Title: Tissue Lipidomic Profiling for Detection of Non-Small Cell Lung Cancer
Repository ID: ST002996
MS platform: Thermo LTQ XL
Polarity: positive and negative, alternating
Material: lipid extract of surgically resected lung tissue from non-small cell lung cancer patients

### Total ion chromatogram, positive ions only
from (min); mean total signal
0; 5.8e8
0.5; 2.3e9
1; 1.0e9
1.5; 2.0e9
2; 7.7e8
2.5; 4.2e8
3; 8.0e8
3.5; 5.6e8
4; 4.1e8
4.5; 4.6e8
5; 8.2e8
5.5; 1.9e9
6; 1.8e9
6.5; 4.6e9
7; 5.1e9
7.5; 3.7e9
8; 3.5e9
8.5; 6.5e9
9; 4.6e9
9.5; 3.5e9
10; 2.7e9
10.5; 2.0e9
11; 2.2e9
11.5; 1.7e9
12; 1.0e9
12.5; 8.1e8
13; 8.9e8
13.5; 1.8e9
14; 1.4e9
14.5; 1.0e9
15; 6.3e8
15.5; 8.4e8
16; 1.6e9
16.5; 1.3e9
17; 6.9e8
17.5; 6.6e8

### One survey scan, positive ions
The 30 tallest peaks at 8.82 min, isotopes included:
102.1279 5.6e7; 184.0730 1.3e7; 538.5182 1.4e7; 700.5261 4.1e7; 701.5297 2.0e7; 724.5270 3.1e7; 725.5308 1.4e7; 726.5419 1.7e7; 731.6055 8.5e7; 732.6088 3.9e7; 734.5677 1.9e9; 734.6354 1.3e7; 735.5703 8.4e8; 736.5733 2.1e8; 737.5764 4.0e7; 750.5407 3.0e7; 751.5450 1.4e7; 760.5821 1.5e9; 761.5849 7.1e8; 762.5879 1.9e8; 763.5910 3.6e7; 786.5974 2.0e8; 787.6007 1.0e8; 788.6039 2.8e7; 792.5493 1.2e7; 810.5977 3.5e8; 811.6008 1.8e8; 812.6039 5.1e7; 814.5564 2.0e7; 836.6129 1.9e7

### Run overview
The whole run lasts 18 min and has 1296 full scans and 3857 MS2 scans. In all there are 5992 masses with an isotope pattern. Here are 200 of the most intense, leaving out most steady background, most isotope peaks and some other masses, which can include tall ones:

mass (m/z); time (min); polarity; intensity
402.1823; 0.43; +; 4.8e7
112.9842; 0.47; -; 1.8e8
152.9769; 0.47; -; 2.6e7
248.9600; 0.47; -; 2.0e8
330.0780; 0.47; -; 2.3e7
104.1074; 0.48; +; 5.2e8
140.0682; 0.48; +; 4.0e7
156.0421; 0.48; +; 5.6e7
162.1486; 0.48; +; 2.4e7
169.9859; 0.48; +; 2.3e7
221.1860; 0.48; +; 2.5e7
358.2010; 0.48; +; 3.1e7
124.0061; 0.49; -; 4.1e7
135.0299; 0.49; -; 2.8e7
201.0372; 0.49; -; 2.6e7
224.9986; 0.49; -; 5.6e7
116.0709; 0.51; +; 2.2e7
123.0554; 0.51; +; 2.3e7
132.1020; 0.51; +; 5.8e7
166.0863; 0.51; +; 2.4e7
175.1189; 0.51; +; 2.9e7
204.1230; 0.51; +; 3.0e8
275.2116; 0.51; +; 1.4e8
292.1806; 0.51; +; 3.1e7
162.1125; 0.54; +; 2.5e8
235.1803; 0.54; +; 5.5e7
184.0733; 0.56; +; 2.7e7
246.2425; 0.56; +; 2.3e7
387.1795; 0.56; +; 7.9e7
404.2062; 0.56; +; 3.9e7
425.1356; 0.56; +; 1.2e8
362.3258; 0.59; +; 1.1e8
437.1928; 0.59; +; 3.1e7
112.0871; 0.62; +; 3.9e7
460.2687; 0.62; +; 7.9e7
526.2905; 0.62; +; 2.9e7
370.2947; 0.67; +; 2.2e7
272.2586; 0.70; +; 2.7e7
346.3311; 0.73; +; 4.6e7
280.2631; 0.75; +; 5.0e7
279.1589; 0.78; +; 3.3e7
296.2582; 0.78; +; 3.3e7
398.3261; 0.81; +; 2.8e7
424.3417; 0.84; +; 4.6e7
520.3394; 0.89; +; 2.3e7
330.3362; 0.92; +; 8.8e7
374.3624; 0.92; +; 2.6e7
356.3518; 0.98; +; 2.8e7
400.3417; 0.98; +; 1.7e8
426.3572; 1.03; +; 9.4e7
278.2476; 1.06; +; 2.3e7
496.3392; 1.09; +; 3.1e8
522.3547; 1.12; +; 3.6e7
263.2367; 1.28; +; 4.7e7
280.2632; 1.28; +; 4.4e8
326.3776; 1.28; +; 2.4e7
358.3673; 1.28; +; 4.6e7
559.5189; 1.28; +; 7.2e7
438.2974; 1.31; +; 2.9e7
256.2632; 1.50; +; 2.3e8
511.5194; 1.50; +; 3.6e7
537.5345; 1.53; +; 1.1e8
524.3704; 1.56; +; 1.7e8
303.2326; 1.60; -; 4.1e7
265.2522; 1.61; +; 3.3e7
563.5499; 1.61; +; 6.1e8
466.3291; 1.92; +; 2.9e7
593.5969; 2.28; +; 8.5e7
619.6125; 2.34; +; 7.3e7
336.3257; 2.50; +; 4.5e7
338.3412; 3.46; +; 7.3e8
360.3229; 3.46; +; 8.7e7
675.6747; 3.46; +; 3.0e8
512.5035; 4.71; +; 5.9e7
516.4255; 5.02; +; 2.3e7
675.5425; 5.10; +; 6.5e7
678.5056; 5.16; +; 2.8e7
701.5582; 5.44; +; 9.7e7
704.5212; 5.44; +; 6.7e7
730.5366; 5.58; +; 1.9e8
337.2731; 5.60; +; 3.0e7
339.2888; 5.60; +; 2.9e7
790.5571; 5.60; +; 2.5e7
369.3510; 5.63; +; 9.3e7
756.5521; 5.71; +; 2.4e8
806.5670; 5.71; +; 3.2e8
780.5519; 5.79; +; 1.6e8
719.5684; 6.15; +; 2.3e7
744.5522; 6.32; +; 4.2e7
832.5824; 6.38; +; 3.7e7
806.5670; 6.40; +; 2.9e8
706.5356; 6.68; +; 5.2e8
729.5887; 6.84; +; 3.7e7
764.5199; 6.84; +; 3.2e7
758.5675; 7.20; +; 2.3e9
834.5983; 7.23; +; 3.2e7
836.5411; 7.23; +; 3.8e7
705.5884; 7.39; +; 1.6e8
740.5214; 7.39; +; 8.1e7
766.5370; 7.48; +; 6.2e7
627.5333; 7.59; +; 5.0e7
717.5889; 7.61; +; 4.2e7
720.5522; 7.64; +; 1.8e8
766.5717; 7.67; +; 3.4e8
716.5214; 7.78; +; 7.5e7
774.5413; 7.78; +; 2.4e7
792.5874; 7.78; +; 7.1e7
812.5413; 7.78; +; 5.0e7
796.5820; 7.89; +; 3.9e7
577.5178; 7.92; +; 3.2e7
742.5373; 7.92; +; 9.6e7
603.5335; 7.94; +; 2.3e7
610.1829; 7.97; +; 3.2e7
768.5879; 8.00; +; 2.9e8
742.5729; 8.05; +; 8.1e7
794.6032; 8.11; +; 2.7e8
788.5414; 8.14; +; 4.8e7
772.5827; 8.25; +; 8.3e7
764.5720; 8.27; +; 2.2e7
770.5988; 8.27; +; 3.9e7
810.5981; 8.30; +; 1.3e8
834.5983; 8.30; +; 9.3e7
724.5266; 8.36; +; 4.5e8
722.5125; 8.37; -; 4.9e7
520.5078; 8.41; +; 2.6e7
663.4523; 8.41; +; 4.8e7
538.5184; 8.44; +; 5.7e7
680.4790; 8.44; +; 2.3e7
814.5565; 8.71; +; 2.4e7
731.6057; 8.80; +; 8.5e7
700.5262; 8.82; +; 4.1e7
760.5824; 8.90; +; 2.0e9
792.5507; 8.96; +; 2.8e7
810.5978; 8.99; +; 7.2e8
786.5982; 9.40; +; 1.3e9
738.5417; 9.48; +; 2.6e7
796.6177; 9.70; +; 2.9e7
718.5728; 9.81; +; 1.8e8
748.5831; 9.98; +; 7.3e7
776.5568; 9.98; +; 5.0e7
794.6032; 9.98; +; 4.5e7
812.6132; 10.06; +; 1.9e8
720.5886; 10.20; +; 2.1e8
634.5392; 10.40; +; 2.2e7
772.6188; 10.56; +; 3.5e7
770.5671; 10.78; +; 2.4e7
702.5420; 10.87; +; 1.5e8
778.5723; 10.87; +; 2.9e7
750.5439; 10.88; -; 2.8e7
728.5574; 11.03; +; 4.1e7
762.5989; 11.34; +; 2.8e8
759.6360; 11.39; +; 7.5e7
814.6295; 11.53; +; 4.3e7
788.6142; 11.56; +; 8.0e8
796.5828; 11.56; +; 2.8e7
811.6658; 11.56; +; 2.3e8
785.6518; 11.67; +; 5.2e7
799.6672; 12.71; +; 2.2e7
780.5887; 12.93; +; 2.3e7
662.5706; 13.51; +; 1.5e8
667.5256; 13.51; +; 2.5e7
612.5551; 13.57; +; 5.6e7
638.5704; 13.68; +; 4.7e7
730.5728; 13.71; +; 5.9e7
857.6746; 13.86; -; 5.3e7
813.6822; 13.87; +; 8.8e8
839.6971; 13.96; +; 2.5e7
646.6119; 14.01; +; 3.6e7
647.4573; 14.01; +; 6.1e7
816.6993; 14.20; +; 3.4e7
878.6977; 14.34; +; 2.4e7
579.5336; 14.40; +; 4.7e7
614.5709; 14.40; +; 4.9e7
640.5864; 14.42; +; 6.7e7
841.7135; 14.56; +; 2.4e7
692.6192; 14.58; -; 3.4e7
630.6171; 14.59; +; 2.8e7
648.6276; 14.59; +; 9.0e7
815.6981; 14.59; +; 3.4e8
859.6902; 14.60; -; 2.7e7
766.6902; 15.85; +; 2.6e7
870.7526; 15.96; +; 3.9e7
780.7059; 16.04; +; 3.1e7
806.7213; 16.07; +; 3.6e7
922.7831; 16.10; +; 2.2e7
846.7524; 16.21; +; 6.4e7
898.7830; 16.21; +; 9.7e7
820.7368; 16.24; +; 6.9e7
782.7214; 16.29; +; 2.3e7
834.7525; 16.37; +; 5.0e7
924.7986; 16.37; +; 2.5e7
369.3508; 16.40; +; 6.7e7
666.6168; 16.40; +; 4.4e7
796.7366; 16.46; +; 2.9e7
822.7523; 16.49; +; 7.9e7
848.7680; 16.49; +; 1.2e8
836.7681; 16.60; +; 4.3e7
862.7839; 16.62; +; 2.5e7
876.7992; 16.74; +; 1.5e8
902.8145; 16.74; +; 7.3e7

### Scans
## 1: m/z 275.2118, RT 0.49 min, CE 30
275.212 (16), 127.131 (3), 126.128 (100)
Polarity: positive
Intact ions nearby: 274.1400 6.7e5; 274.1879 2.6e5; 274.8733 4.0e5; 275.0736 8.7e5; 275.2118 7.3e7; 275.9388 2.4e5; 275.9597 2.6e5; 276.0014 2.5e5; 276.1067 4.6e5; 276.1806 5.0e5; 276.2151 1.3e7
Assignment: Likely Ropivacaine, CCCN1CCCCC1C(=O)Nc1c(C)cccc1C (C17H26N2O, [M+H]+). Confidence 0.78.
Ranked candidates for C17H26N2O [M+H]+: Ropivacaine, CCCN1CCCCC1C(=O)Nc1c(C)cccc1C: 78% | other: 22%

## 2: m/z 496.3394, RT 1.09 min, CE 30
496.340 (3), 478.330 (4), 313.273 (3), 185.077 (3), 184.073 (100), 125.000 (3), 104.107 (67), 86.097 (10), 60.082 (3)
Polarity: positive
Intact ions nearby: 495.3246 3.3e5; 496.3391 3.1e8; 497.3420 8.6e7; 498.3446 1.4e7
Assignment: lysophosphatidylcholine; LPC 16:0; C24H50NO7P; [M+H]+. Branching and the place of the chain on the backbone are not determined.

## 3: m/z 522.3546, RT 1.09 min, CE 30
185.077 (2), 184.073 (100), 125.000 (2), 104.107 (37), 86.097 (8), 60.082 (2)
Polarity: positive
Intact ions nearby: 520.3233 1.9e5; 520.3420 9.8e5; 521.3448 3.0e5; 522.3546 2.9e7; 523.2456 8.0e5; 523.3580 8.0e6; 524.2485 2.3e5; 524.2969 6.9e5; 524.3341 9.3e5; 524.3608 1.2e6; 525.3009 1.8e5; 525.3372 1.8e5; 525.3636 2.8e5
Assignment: LPC 18:1, C26H52NO7P, [M+H]+; lysophosphatidylcholine by its class-specific fragments. The chain is known only by its carbons and double bonds.

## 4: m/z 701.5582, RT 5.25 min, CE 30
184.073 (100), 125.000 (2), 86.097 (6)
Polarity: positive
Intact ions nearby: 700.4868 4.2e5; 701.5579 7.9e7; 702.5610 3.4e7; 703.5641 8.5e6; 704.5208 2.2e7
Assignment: Lipid: SM 34:2;O2 (C39H77N2O6P, [M+H]+).

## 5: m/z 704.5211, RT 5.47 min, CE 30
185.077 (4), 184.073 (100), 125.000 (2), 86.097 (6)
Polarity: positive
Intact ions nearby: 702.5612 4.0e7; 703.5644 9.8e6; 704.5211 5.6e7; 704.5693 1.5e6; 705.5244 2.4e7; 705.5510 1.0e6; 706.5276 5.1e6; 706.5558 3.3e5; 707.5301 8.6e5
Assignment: [M+H]+ of PC 30:1, C38H74NO8P (rule-based lipid annotation).

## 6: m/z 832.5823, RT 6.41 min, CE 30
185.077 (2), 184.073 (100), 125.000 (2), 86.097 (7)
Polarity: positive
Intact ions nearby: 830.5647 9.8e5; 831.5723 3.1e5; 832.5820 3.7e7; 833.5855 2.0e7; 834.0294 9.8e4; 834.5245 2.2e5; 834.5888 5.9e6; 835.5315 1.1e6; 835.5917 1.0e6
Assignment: Level 3: PC 40:7 | C48H82NO8P | [M+H]+.

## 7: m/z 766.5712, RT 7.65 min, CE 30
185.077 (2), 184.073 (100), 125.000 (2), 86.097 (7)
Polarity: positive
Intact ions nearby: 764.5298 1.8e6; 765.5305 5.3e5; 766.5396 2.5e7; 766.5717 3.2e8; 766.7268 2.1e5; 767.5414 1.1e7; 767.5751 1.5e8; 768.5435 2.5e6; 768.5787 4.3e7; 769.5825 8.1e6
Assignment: Assigned ions: 184.073 C5H15NO4P+, 86.097 C5H12N+. Lipid: PC O-36:5 (C44H80NO7P, [M+H]+).

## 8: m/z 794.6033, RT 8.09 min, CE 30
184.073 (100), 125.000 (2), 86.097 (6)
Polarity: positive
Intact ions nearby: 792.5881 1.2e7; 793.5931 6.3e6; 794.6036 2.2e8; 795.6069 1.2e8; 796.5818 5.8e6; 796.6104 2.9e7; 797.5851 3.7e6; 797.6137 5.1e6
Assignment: Peaks explained: 184.073 C5H15NO4P+, 86.097 C5H12N+. ether phosphatidylcholine; PC O-38:5; C46H84NO7P; [M+H]+.

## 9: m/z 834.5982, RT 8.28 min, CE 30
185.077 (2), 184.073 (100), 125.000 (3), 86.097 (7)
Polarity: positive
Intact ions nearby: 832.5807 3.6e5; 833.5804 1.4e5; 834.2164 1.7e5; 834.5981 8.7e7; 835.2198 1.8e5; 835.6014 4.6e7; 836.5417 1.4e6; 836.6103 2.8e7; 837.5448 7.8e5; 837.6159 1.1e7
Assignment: Fragment formulas: 184.073 C5H15NO4P+, 86.097 C5H12N+. [M+H]+ of PC 40:6, C48H84NO8P (rule-based lipid annotation).

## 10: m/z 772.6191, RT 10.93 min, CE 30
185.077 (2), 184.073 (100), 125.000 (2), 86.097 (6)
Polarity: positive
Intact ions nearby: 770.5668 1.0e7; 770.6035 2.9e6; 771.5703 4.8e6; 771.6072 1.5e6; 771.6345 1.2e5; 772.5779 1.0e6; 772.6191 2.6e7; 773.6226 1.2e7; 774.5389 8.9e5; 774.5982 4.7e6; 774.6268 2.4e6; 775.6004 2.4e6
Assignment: Assigned product ions: 184.073 C5H15NO4P+, 86.097 C5H12N+. [M+H]+ of PC O-36:2, C44H86NO7P (rule-based lipid annotation).

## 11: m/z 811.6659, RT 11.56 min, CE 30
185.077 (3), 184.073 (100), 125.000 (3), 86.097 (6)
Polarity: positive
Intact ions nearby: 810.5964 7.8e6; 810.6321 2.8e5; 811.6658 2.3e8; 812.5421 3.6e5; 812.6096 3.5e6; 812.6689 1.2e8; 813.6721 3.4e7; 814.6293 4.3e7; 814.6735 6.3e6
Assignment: sphingomyelin; SM 42:3;O2; C47H91N2O6P; [M+H]+.

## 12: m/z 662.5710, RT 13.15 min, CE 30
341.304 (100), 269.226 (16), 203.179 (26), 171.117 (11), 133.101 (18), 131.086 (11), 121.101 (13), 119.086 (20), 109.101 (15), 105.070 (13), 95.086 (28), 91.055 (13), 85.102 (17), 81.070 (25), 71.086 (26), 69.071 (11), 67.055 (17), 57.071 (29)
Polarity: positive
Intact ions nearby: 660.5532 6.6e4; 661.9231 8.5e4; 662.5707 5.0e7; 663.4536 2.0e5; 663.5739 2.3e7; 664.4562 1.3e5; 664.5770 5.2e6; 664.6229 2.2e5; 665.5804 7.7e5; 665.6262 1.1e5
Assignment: [M+NH4]+ of C41H72O5. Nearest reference: DG 18:0_20:4; the fit is partial. (diacylglycerol)

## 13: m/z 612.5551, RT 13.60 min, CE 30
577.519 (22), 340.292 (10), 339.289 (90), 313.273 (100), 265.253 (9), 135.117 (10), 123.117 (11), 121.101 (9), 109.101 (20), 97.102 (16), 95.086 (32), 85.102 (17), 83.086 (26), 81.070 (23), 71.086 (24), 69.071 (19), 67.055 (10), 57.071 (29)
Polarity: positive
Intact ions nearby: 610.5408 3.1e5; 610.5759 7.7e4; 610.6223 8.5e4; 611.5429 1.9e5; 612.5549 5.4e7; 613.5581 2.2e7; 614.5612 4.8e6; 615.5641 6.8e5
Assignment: Fragment formulas: 339.289 C21H39O3+, 313.273 C19H37O3+, 95.086 C7H11+, 83.086 C6H11+, 71.086 C5H11+, 57.071 C4H9+. The fragments point to diacylglycerol: DG 16:0_18:1, C37H70O5, [M+NH4]+.

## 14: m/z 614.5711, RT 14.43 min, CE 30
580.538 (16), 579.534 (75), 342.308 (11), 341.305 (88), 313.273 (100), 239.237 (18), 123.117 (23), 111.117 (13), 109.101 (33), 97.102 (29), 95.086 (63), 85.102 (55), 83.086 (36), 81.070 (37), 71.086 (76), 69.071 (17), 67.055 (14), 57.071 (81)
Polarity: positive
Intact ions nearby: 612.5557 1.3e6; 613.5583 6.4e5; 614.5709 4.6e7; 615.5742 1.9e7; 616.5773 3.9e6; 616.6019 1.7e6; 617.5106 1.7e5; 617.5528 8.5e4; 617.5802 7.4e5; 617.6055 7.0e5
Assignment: Level 3: DG 16:0_18:0 | C37H72O5 | [M+NH4]+.

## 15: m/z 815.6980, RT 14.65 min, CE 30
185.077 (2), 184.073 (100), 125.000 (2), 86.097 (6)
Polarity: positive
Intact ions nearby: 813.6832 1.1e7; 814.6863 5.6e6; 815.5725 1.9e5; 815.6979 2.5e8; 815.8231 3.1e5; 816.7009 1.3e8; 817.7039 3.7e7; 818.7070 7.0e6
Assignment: Level 3: SM 42:1;O2 | C47H95N2O6P | [M+H]+. Only the total of carbons and double bonds is known.

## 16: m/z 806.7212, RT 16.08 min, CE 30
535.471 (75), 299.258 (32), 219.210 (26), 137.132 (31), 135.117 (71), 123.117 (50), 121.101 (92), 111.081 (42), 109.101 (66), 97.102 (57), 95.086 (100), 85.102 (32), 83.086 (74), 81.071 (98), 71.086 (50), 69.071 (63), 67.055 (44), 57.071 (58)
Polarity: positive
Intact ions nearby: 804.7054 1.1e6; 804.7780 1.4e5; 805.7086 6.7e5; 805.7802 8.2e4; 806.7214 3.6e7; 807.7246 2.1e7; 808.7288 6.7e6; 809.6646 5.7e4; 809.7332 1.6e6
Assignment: Level 3: TG 47:2 | C50H92O6 | [M+NH4]+. Only the total of carbons and double bonds is known.

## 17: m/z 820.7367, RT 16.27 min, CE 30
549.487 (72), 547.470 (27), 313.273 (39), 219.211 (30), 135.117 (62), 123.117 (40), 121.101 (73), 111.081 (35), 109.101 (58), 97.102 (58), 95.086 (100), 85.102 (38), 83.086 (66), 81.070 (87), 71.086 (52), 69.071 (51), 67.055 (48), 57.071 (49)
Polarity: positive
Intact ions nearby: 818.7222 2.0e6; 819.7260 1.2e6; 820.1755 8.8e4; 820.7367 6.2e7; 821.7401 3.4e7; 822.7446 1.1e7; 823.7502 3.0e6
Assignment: [M+NH4]+ of TG 48:2, C51H94O6 (rule-based lipid annotation).

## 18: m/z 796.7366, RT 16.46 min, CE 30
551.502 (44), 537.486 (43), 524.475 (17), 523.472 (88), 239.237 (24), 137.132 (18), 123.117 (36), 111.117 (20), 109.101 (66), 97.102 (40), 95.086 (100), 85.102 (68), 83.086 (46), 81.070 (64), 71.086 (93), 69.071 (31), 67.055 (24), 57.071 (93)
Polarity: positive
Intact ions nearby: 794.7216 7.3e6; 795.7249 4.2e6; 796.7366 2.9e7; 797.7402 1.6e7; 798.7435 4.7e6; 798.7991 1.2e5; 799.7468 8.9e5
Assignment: Level 3: TG 46:0 | C49H94O6 | [M+NH4]+.

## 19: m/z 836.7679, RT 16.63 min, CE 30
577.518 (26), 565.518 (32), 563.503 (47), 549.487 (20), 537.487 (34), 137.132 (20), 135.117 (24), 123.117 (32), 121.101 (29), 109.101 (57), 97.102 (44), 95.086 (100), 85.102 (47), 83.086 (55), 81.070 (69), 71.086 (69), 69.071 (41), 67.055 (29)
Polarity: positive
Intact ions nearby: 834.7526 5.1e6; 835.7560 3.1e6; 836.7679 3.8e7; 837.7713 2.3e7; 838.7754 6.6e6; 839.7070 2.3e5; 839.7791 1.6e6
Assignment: Lipid: TG 49:1 (C52H98O6, [M+NH4]+).

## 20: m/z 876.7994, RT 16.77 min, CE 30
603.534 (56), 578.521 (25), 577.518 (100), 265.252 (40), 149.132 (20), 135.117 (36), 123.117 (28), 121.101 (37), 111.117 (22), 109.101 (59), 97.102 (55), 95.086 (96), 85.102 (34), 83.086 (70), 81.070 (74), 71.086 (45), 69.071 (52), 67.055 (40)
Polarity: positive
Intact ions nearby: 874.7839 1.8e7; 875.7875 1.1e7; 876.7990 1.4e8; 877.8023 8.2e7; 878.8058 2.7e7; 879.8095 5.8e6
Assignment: Assigned product ions: 577.518 C37H69O4+, 95.086 C7H11+. triacylglycerol; TG 52:2; C55H102O6; [M+NH4]+.

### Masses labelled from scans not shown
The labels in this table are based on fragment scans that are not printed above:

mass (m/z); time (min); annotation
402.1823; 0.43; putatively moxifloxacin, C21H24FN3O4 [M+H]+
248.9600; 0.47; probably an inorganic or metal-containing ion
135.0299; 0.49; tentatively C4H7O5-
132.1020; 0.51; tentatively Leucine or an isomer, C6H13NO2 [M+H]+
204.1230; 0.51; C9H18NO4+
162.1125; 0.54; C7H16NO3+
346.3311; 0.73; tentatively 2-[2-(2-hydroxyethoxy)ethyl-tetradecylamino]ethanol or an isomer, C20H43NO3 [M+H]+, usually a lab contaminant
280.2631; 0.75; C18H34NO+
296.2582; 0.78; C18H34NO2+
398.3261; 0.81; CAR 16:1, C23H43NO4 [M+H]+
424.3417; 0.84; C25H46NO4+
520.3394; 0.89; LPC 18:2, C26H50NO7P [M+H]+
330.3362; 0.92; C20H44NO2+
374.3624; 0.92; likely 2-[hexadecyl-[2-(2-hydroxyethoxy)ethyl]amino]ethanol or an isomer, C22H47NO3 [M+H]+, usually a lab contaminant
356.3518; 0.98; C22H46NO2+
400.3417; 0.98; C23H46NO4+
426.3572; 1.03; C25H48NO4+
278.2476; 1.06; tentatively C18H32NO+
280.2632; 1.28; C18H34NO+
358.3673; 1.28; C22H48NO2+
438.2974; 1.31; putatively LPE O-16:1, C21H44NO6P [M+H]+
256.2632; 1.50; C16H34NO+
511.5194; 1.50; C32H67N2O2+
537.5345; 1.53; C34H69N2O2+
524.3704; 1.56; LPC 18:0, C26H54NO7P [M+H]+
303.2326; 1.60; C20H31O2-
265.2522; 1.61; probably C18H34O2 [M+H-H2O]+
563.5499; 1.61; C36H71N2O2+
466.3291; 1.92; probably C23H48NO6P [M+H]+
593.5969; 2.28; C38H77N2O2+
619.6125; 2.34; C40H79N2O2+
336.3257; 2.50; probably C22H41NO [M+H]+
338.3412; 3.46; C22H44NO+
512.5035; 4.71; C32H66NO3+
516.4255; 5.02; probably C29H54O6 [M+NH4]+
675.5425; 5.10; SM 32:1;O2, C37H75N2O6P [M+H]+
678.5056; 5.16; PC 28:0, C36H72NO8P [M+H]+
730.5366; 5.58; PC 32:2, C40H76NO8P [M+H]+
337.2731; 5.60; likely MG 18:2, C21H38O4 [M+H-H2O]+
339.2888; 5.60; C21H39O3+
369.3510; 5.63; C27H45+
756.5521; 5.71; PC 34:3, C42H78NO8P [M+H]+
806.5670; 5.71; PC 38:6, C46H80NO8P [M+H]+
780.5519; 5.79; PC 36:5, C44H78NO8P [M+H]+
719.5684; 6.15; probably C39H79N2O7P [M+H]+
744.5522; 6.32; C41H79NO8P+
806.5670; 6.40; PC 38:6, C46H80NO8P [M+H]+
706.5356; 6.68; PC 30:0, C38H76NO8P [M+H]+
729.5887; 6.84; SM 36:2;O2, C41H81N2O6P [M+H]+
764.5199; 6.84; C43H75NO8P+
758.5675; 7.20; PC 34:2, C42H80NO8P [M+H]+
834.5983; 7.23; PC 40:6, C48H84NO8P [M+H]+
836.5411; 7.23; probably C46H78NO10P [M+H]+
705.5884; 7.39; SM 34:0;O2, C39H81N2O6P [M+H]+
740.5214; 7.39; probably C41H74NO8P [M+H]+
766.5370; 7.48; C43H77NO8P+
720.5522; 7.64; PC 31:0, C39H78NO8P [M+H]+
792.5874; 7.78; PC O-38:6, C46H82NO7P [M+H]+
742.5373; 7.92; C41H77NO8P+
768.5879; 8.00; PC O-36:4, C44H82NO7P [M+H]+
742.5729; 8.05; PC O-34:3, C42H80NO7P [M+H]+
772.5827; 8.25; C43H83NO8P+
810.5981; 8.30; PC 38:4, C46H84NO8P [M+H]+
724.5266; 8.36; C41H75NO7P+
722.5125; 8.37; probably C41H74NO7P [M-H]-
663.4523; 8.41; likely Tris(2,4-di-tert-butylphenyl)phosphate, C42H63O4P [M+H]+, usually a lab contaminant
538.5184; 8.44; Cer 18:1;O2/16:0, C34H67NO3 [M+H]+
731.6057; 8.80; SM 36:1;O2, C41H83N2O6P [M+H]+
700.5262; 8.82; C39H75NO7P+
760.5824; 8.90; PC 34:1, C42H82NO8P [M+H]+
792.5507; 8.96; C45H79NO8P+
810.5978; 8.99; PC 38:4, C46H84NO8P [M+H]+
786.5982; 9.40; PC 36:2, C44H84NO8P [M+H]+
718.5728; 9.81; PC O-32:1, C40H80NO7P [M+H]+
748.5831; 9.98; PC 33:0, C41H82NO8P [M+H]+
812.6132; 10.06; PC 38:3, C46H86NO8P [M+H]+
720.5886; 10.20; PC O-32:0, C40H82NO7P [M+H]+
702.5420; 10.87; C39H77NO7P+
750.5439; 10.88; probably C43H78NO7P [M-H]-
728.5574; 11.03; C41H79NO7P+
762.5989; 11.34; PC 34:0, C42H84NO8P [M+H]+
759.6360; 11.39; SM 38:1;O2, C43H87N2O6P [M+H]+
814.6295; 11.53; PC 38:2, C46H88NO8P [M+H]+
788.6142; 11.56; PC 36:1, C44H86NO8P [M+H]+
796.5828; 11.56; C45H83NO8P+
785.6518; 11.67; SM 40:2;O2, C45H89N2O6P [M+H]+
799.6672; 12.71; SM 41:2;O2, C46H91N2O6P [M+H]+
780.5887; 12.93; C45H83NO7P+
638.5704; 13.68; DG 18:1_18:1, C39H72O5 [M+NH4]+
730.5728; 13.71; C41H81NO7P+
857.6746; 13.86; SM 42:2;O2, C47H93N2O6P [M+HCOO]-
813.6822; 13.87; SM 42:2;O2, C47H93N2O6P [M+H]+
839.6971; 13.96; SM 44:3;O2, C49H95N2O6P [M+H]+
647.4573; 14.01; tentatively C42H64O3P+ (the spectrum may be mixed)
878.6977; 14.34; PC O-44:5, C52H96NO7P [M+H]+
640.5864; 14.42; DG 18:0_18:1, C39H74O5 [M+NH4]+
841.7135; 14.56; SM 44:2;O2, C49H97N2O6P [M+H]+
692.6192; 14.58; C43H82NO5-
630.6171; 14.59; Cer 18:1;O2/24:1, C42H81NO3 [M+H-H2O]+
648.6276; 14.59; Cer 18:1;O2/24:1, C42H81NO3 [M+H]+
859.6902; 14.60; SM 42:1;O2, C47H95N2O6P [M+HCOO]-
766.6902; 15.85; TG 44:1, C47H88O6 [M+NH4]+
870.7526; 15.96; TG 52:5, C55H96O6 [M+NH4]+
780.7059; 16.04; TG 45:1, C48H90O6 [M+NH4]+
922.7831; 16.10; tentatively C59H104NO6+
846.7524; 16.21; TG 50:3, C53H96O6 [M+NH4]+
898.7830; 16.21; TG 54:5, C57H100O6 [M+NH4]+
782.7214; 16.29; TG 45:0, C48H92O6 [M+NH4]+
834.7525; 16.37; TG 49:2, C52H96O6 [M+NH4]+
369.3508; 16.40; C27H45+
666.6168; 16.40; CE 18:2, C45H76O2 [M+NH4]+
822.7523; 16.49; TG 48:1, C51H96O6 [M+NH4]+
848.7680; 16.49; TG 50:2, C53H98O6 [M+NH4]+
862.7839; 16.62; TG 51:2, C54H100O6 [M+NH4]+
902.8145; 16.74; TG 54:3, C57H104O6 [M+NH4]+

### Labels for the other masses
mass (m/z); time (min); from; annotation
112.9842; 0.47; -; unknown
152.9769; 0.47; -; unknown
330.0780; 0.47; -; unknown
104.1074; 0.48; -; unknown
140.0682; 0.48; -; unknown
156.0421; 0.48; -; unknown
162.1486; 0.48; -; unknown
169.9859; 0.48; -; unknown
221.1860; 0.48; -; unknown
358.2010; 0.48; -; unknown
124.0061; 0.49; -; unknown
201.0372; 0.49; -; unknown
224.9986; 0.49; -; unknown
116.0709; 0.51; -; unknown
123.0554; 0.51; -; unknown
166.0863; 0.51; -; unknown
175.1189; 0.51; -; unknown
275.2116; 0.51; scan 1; likely Ropivacaine, C17H26N2O [M+H]+
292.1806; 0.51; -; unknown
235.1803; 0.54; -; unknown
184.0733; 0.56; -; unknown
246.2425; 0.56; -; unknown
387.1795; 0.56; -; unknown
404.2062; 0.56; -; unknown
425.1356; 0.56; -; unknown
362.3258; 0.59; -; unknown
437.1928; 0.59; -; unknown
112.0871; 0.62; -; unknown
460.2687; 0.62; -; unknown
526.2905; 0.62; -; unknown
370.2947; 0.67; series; likely a PEG-type polymer or detergent, in a series with steps of C2H4O
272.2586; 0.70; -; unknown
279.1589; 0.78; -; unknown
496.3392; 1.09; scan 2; LPC 16:0, C24H50NO7P [M+H]+
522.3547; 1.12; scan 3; LPC 18:1, C26H52NO7P [M+H]+
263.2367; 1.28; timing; probably [M+H-NH3]+ of the molecule that gives 280.2632 (C18H33NO)
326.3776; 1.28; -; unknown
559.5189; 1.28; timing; probably [2M+H]+ of the molecule that gives 280.2632 (C18H33NO)
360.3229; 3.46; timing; probably [M+Na]+ of the molecule that gives 338.3412 (C22H43NO)
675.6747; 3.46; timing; probably [2M+H]+ of the molecule that gives 338.3412 (C22H43NO)
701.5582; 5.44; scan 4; SM 34:2;O2, C39H77N2O6P [M+H]+
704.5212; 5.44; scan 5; PC 30:1, C38H74NO8P [M+H]+
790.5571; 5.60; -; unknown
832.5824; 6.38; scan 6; PC 40:7, C48H82NO8P [M+H]+
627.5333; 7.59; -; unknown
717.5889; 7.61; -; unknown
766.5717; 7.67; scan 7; PC O-36:5, C44H80NO7P [M+H]+
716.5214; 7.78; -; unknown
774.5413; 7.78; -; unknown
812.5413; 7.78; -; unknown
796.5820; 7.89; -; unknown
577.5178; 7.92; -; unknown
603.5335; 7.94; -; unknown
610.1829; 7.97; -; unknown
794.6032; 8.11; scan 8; PC O-38:5, C46H84NO7P [M+H]+
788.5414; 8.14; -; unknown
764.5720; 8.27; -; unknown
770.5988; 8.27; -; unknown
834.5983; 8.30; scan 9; PC 40:6, C48H84NO8P [M+H]+
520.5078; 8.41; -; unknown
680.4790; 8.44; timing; probably [M+NH4]+ of the molecule that gives 663.4523 (likely Tris(2,4-di-tert-butylphenyl)phosphate), usually a lab contaminant
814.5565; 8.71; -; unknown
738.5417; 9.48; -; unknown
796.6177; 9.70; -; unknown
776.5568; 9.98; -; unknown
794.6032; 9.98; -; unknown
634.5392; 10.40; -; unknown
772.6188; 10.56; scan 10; PC O-36:2, C44H86NO7P [M+H]+
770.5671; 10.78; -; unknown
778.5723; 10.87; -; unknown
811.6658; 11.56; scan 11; SM 42:3;O2, C47H91N2O6P [M+H]+
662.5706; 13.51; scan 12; tentatively DG 18:0_20:4 or an isomer, C41H72O5 [M+NH4]+
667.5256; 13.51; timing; probably [M+Na]+ of the molecule that gives 662.5706 (tentatively DG 18:0_20:4 or an isomer)
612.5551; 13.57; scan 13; DG 16:0_18:1, C37H70O5 [M+NH4]+
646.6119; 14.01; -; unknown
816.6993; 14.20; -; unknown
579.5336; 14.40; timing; probably [M+H-H2O]+ of the molecule that gives 614.5709 (DG 16:0_18:0)
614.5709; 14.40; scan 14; DG 16:0_18:0, C37H72O5 [M+NH4]+
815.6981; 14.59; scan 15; SM 42:1;O2, C47H95N2O6P [M+H]+
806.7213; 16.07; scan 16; TG 47:2, C50H92O6 [M+NH4]+
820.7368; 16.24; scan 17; TG 48:2, C51H94O6 [M+NH4]+
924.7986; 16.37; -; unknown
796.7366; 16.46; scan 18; TG 46:0, C49H94O6 [M+NH4]+
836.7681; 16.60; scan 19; TG 49:1, C52H98O6 [M+NH4]+
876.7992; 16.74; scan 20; TG 52:2, C55H102O6 [M+NH4]+

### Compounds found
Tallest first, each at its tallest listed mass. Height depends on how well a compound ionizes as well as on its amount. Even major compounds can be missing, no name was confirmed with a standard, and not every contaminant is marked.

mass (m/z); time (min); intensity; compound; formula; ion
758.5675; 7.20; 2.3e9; PC 34:2; C42H80NO8P; [M+H]+
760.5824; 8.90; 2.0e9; PC 34:1; C42H82NO8P; [M+H]+
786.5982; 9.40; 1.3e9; PC 36:2; C44H84NO8P; [M+H]+
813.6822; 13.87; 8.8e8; SM 42:2;O2; C47H93N2O6P; [M+H]+
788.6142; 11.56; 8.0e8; PC 36:1; C44H86NO8P; [M+H]+
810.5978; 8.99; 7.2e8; PC 38:4; C46H84NO8P; [M+H]+
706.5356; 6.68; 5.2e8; PC 30:0; C38H76NO8P; [M+H]+
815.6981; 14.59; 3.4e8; SM 42:1;O2; C47H95N2O6P; [M+H]+
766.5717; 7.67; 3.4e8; PC O-36:5; C44H80NO7P; [M+H]+
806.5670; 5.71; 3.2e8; PC 38:6; C46H80NO8P; [M+H]+
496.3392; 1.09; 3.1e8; LPC 16:0; C24H50NO7P; [M+H]+
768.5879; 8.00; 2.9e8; PC O-36:4; C44H82NO7P; [M+H]+
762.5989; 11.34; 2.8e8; PC 34:0; C42H84NO8P; [M+H]+
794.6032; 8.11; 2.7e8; PC O-38:5; C46H84NO7P; [M+H]+
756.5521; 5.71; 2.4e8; PC 34:3; C42H78NO8P; [M+H]+
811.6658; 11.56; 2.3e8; SM 42:3;O2; C47H91N2O6P; [M+H]+
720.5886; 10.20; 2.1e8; PC O-32:0; C40H82NO7P; [M+H]+
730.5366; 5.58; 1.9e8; PC 32:2; C40H76NO8P; [M+H]+
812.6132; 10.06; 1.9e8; PC 38:3; C46H86NO8P; [M+H]+
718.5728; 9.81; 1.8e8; PC O-32:1; C40H80NO7P; [M+H]+
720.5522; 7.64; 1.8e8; PC 31:0; C39H78NO8P; [M+H]+
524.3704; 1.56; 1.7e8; LPC 18:0; C26H54NO7P; [M+H]+
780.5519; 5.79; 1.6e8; PC 36:5; C44H78NO8P; [M+H]+
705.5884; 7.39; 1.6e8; SM 34:0;O2; C39H81N2O6P; [M+H]+
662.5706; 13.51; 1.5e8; tentatively DG 18:0_20:4 or an isomer; C41H72O5; [M+NH4]+
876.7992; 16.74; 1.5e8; TG 52:2; C55H102O6; [M+NH4]+
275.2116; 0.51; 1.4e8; likely Ropivacaine; C17H26N2O; [M+H]+
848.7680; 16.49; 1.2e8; TG 50:2; C53H98O6; [M+NH4]+
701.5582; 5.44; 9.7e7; SM 34:2;O2; C39H77N2O6P; [M+H]+
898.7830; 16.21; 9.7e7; TG 54:5; C57H100O6; [M+NH4]+
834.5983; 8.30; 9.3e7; PC 40:6; C48H84NO8P; [M+H]+
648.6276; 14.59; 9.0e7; Cer 18:1;O2/24:1; C42H81NO3; [M+H]+
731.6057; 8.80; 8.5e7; SM 36:1;O2; C41H83N2O6P; [M+H]+
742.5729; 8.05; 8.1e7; PC O-34:3; C42H80NO7P; [M+H]+
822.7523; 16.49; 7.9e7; TG 48:1; C51H96O6; [M+NH4]+
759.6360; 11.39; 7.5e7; SM 38:1;O2; C43H87N2O6P; [M+H]+
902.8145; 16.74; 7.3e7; TG 54:3; C57H104O6; [M+NH4]+
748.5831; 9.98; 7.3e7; PC 33:0; C41H82NO8P; [M+H]+
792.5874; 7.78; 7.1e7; PC O-38:6; C46H82NO7P; [M+H]+
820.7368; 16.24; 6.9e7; TG 48:2; C51H94O6; [M+NH4]+
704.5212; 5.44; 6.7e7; PC 30:1; C38H74NO8P; [M+H]+
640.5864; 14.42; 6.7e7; DG 18:0_18:1; C39H74O5; [M+NH4]+
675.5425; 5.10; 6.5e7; SM 32:1;O2; C37H75N2O6P; [M+H]+
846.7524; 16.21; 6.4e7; TG 50:3; C53H96O6; [M+NH4]+
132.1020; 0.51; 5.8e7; tentatively Leucine or an isomer; C6H13NO2; [M+H]+
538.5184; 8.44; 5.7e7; Cer 18:1;O2/16:0; C34H67NO3; [M+H]+
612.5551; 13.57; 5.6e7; DG 16:0_18:1; C37H70O5; [M+NH4]+
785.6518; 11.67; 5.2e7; SM 40:2;O2; C45H89N2O6P; [M+H]+
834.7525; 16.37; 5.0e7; TG 49:2; C52H96O6; [M+NH4]+
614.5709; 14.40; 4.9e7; DG 16:0_18:0; C37H72O5; [M+NH4]+
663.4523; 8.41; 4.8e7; likely Tris(2,4-di-tert-butylphenyl)phosphate, usually a lab contaminant; C42H63O4P; [M+H]+
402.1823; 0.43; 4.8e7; putatively moxifloxacin; C21H24FN3O4; [M+H]+
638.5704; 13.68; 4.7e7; DG 18:1_18:1; C39H72O5; [M+NH4]+
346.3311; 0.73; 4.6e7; tentatively 2-[2-(2-hydroxyethoxy)ethyl-tetradecylamino]ethanol or an isomer, usually a lab contaminant; C20H43NO3; [M+H]+
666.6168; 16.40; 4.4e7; CE 18:2; C45H76O2; [M+NH4]+
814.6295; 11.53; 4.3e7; PC 38:2; C46H88NO8P; [M+H]+
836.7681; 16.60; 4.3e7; TG 49:1; C52H98O6; [M+NH4]+
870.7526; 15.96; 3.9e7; TG 52:5; C55H96O6; [M+NH4]+
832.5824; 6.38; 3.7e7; PC 40:7; C48H82NO8P; [M+H]+
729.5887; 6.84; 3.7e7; SM 36:2;O2; C41H81N2O6P; [M+H]+
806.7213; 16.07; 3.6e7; TG 47:2; C50H92O6; [M+NH4]+
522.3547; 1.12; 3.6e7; LPC 18:1; C26H52NO7P; [M+H]+
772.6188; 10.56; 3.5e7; PC O-36:2; C44H86NO7P; [M+H]+
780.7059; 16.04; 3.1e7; TG 45:1; C48H90O6; [M+NH4]+
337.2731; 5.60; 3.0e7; likely MG 18:2; C21H38O4; [M+H-H2O]+
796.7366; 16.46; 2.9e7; TG 46:0; C49H94O6; [M+NH4]+
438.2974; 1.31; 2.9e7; putatively LPE O-16:1; C21H44NO6P; [M+H]+
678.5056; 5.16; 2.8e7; PC 28:0; C36H72NO8P; [M+H]+
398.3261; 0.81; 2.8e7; CAR 16:1; C23H43NO4; [M+H]+
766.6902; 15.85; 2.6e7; TG 44:1; C47H88O6; [M+NH4]+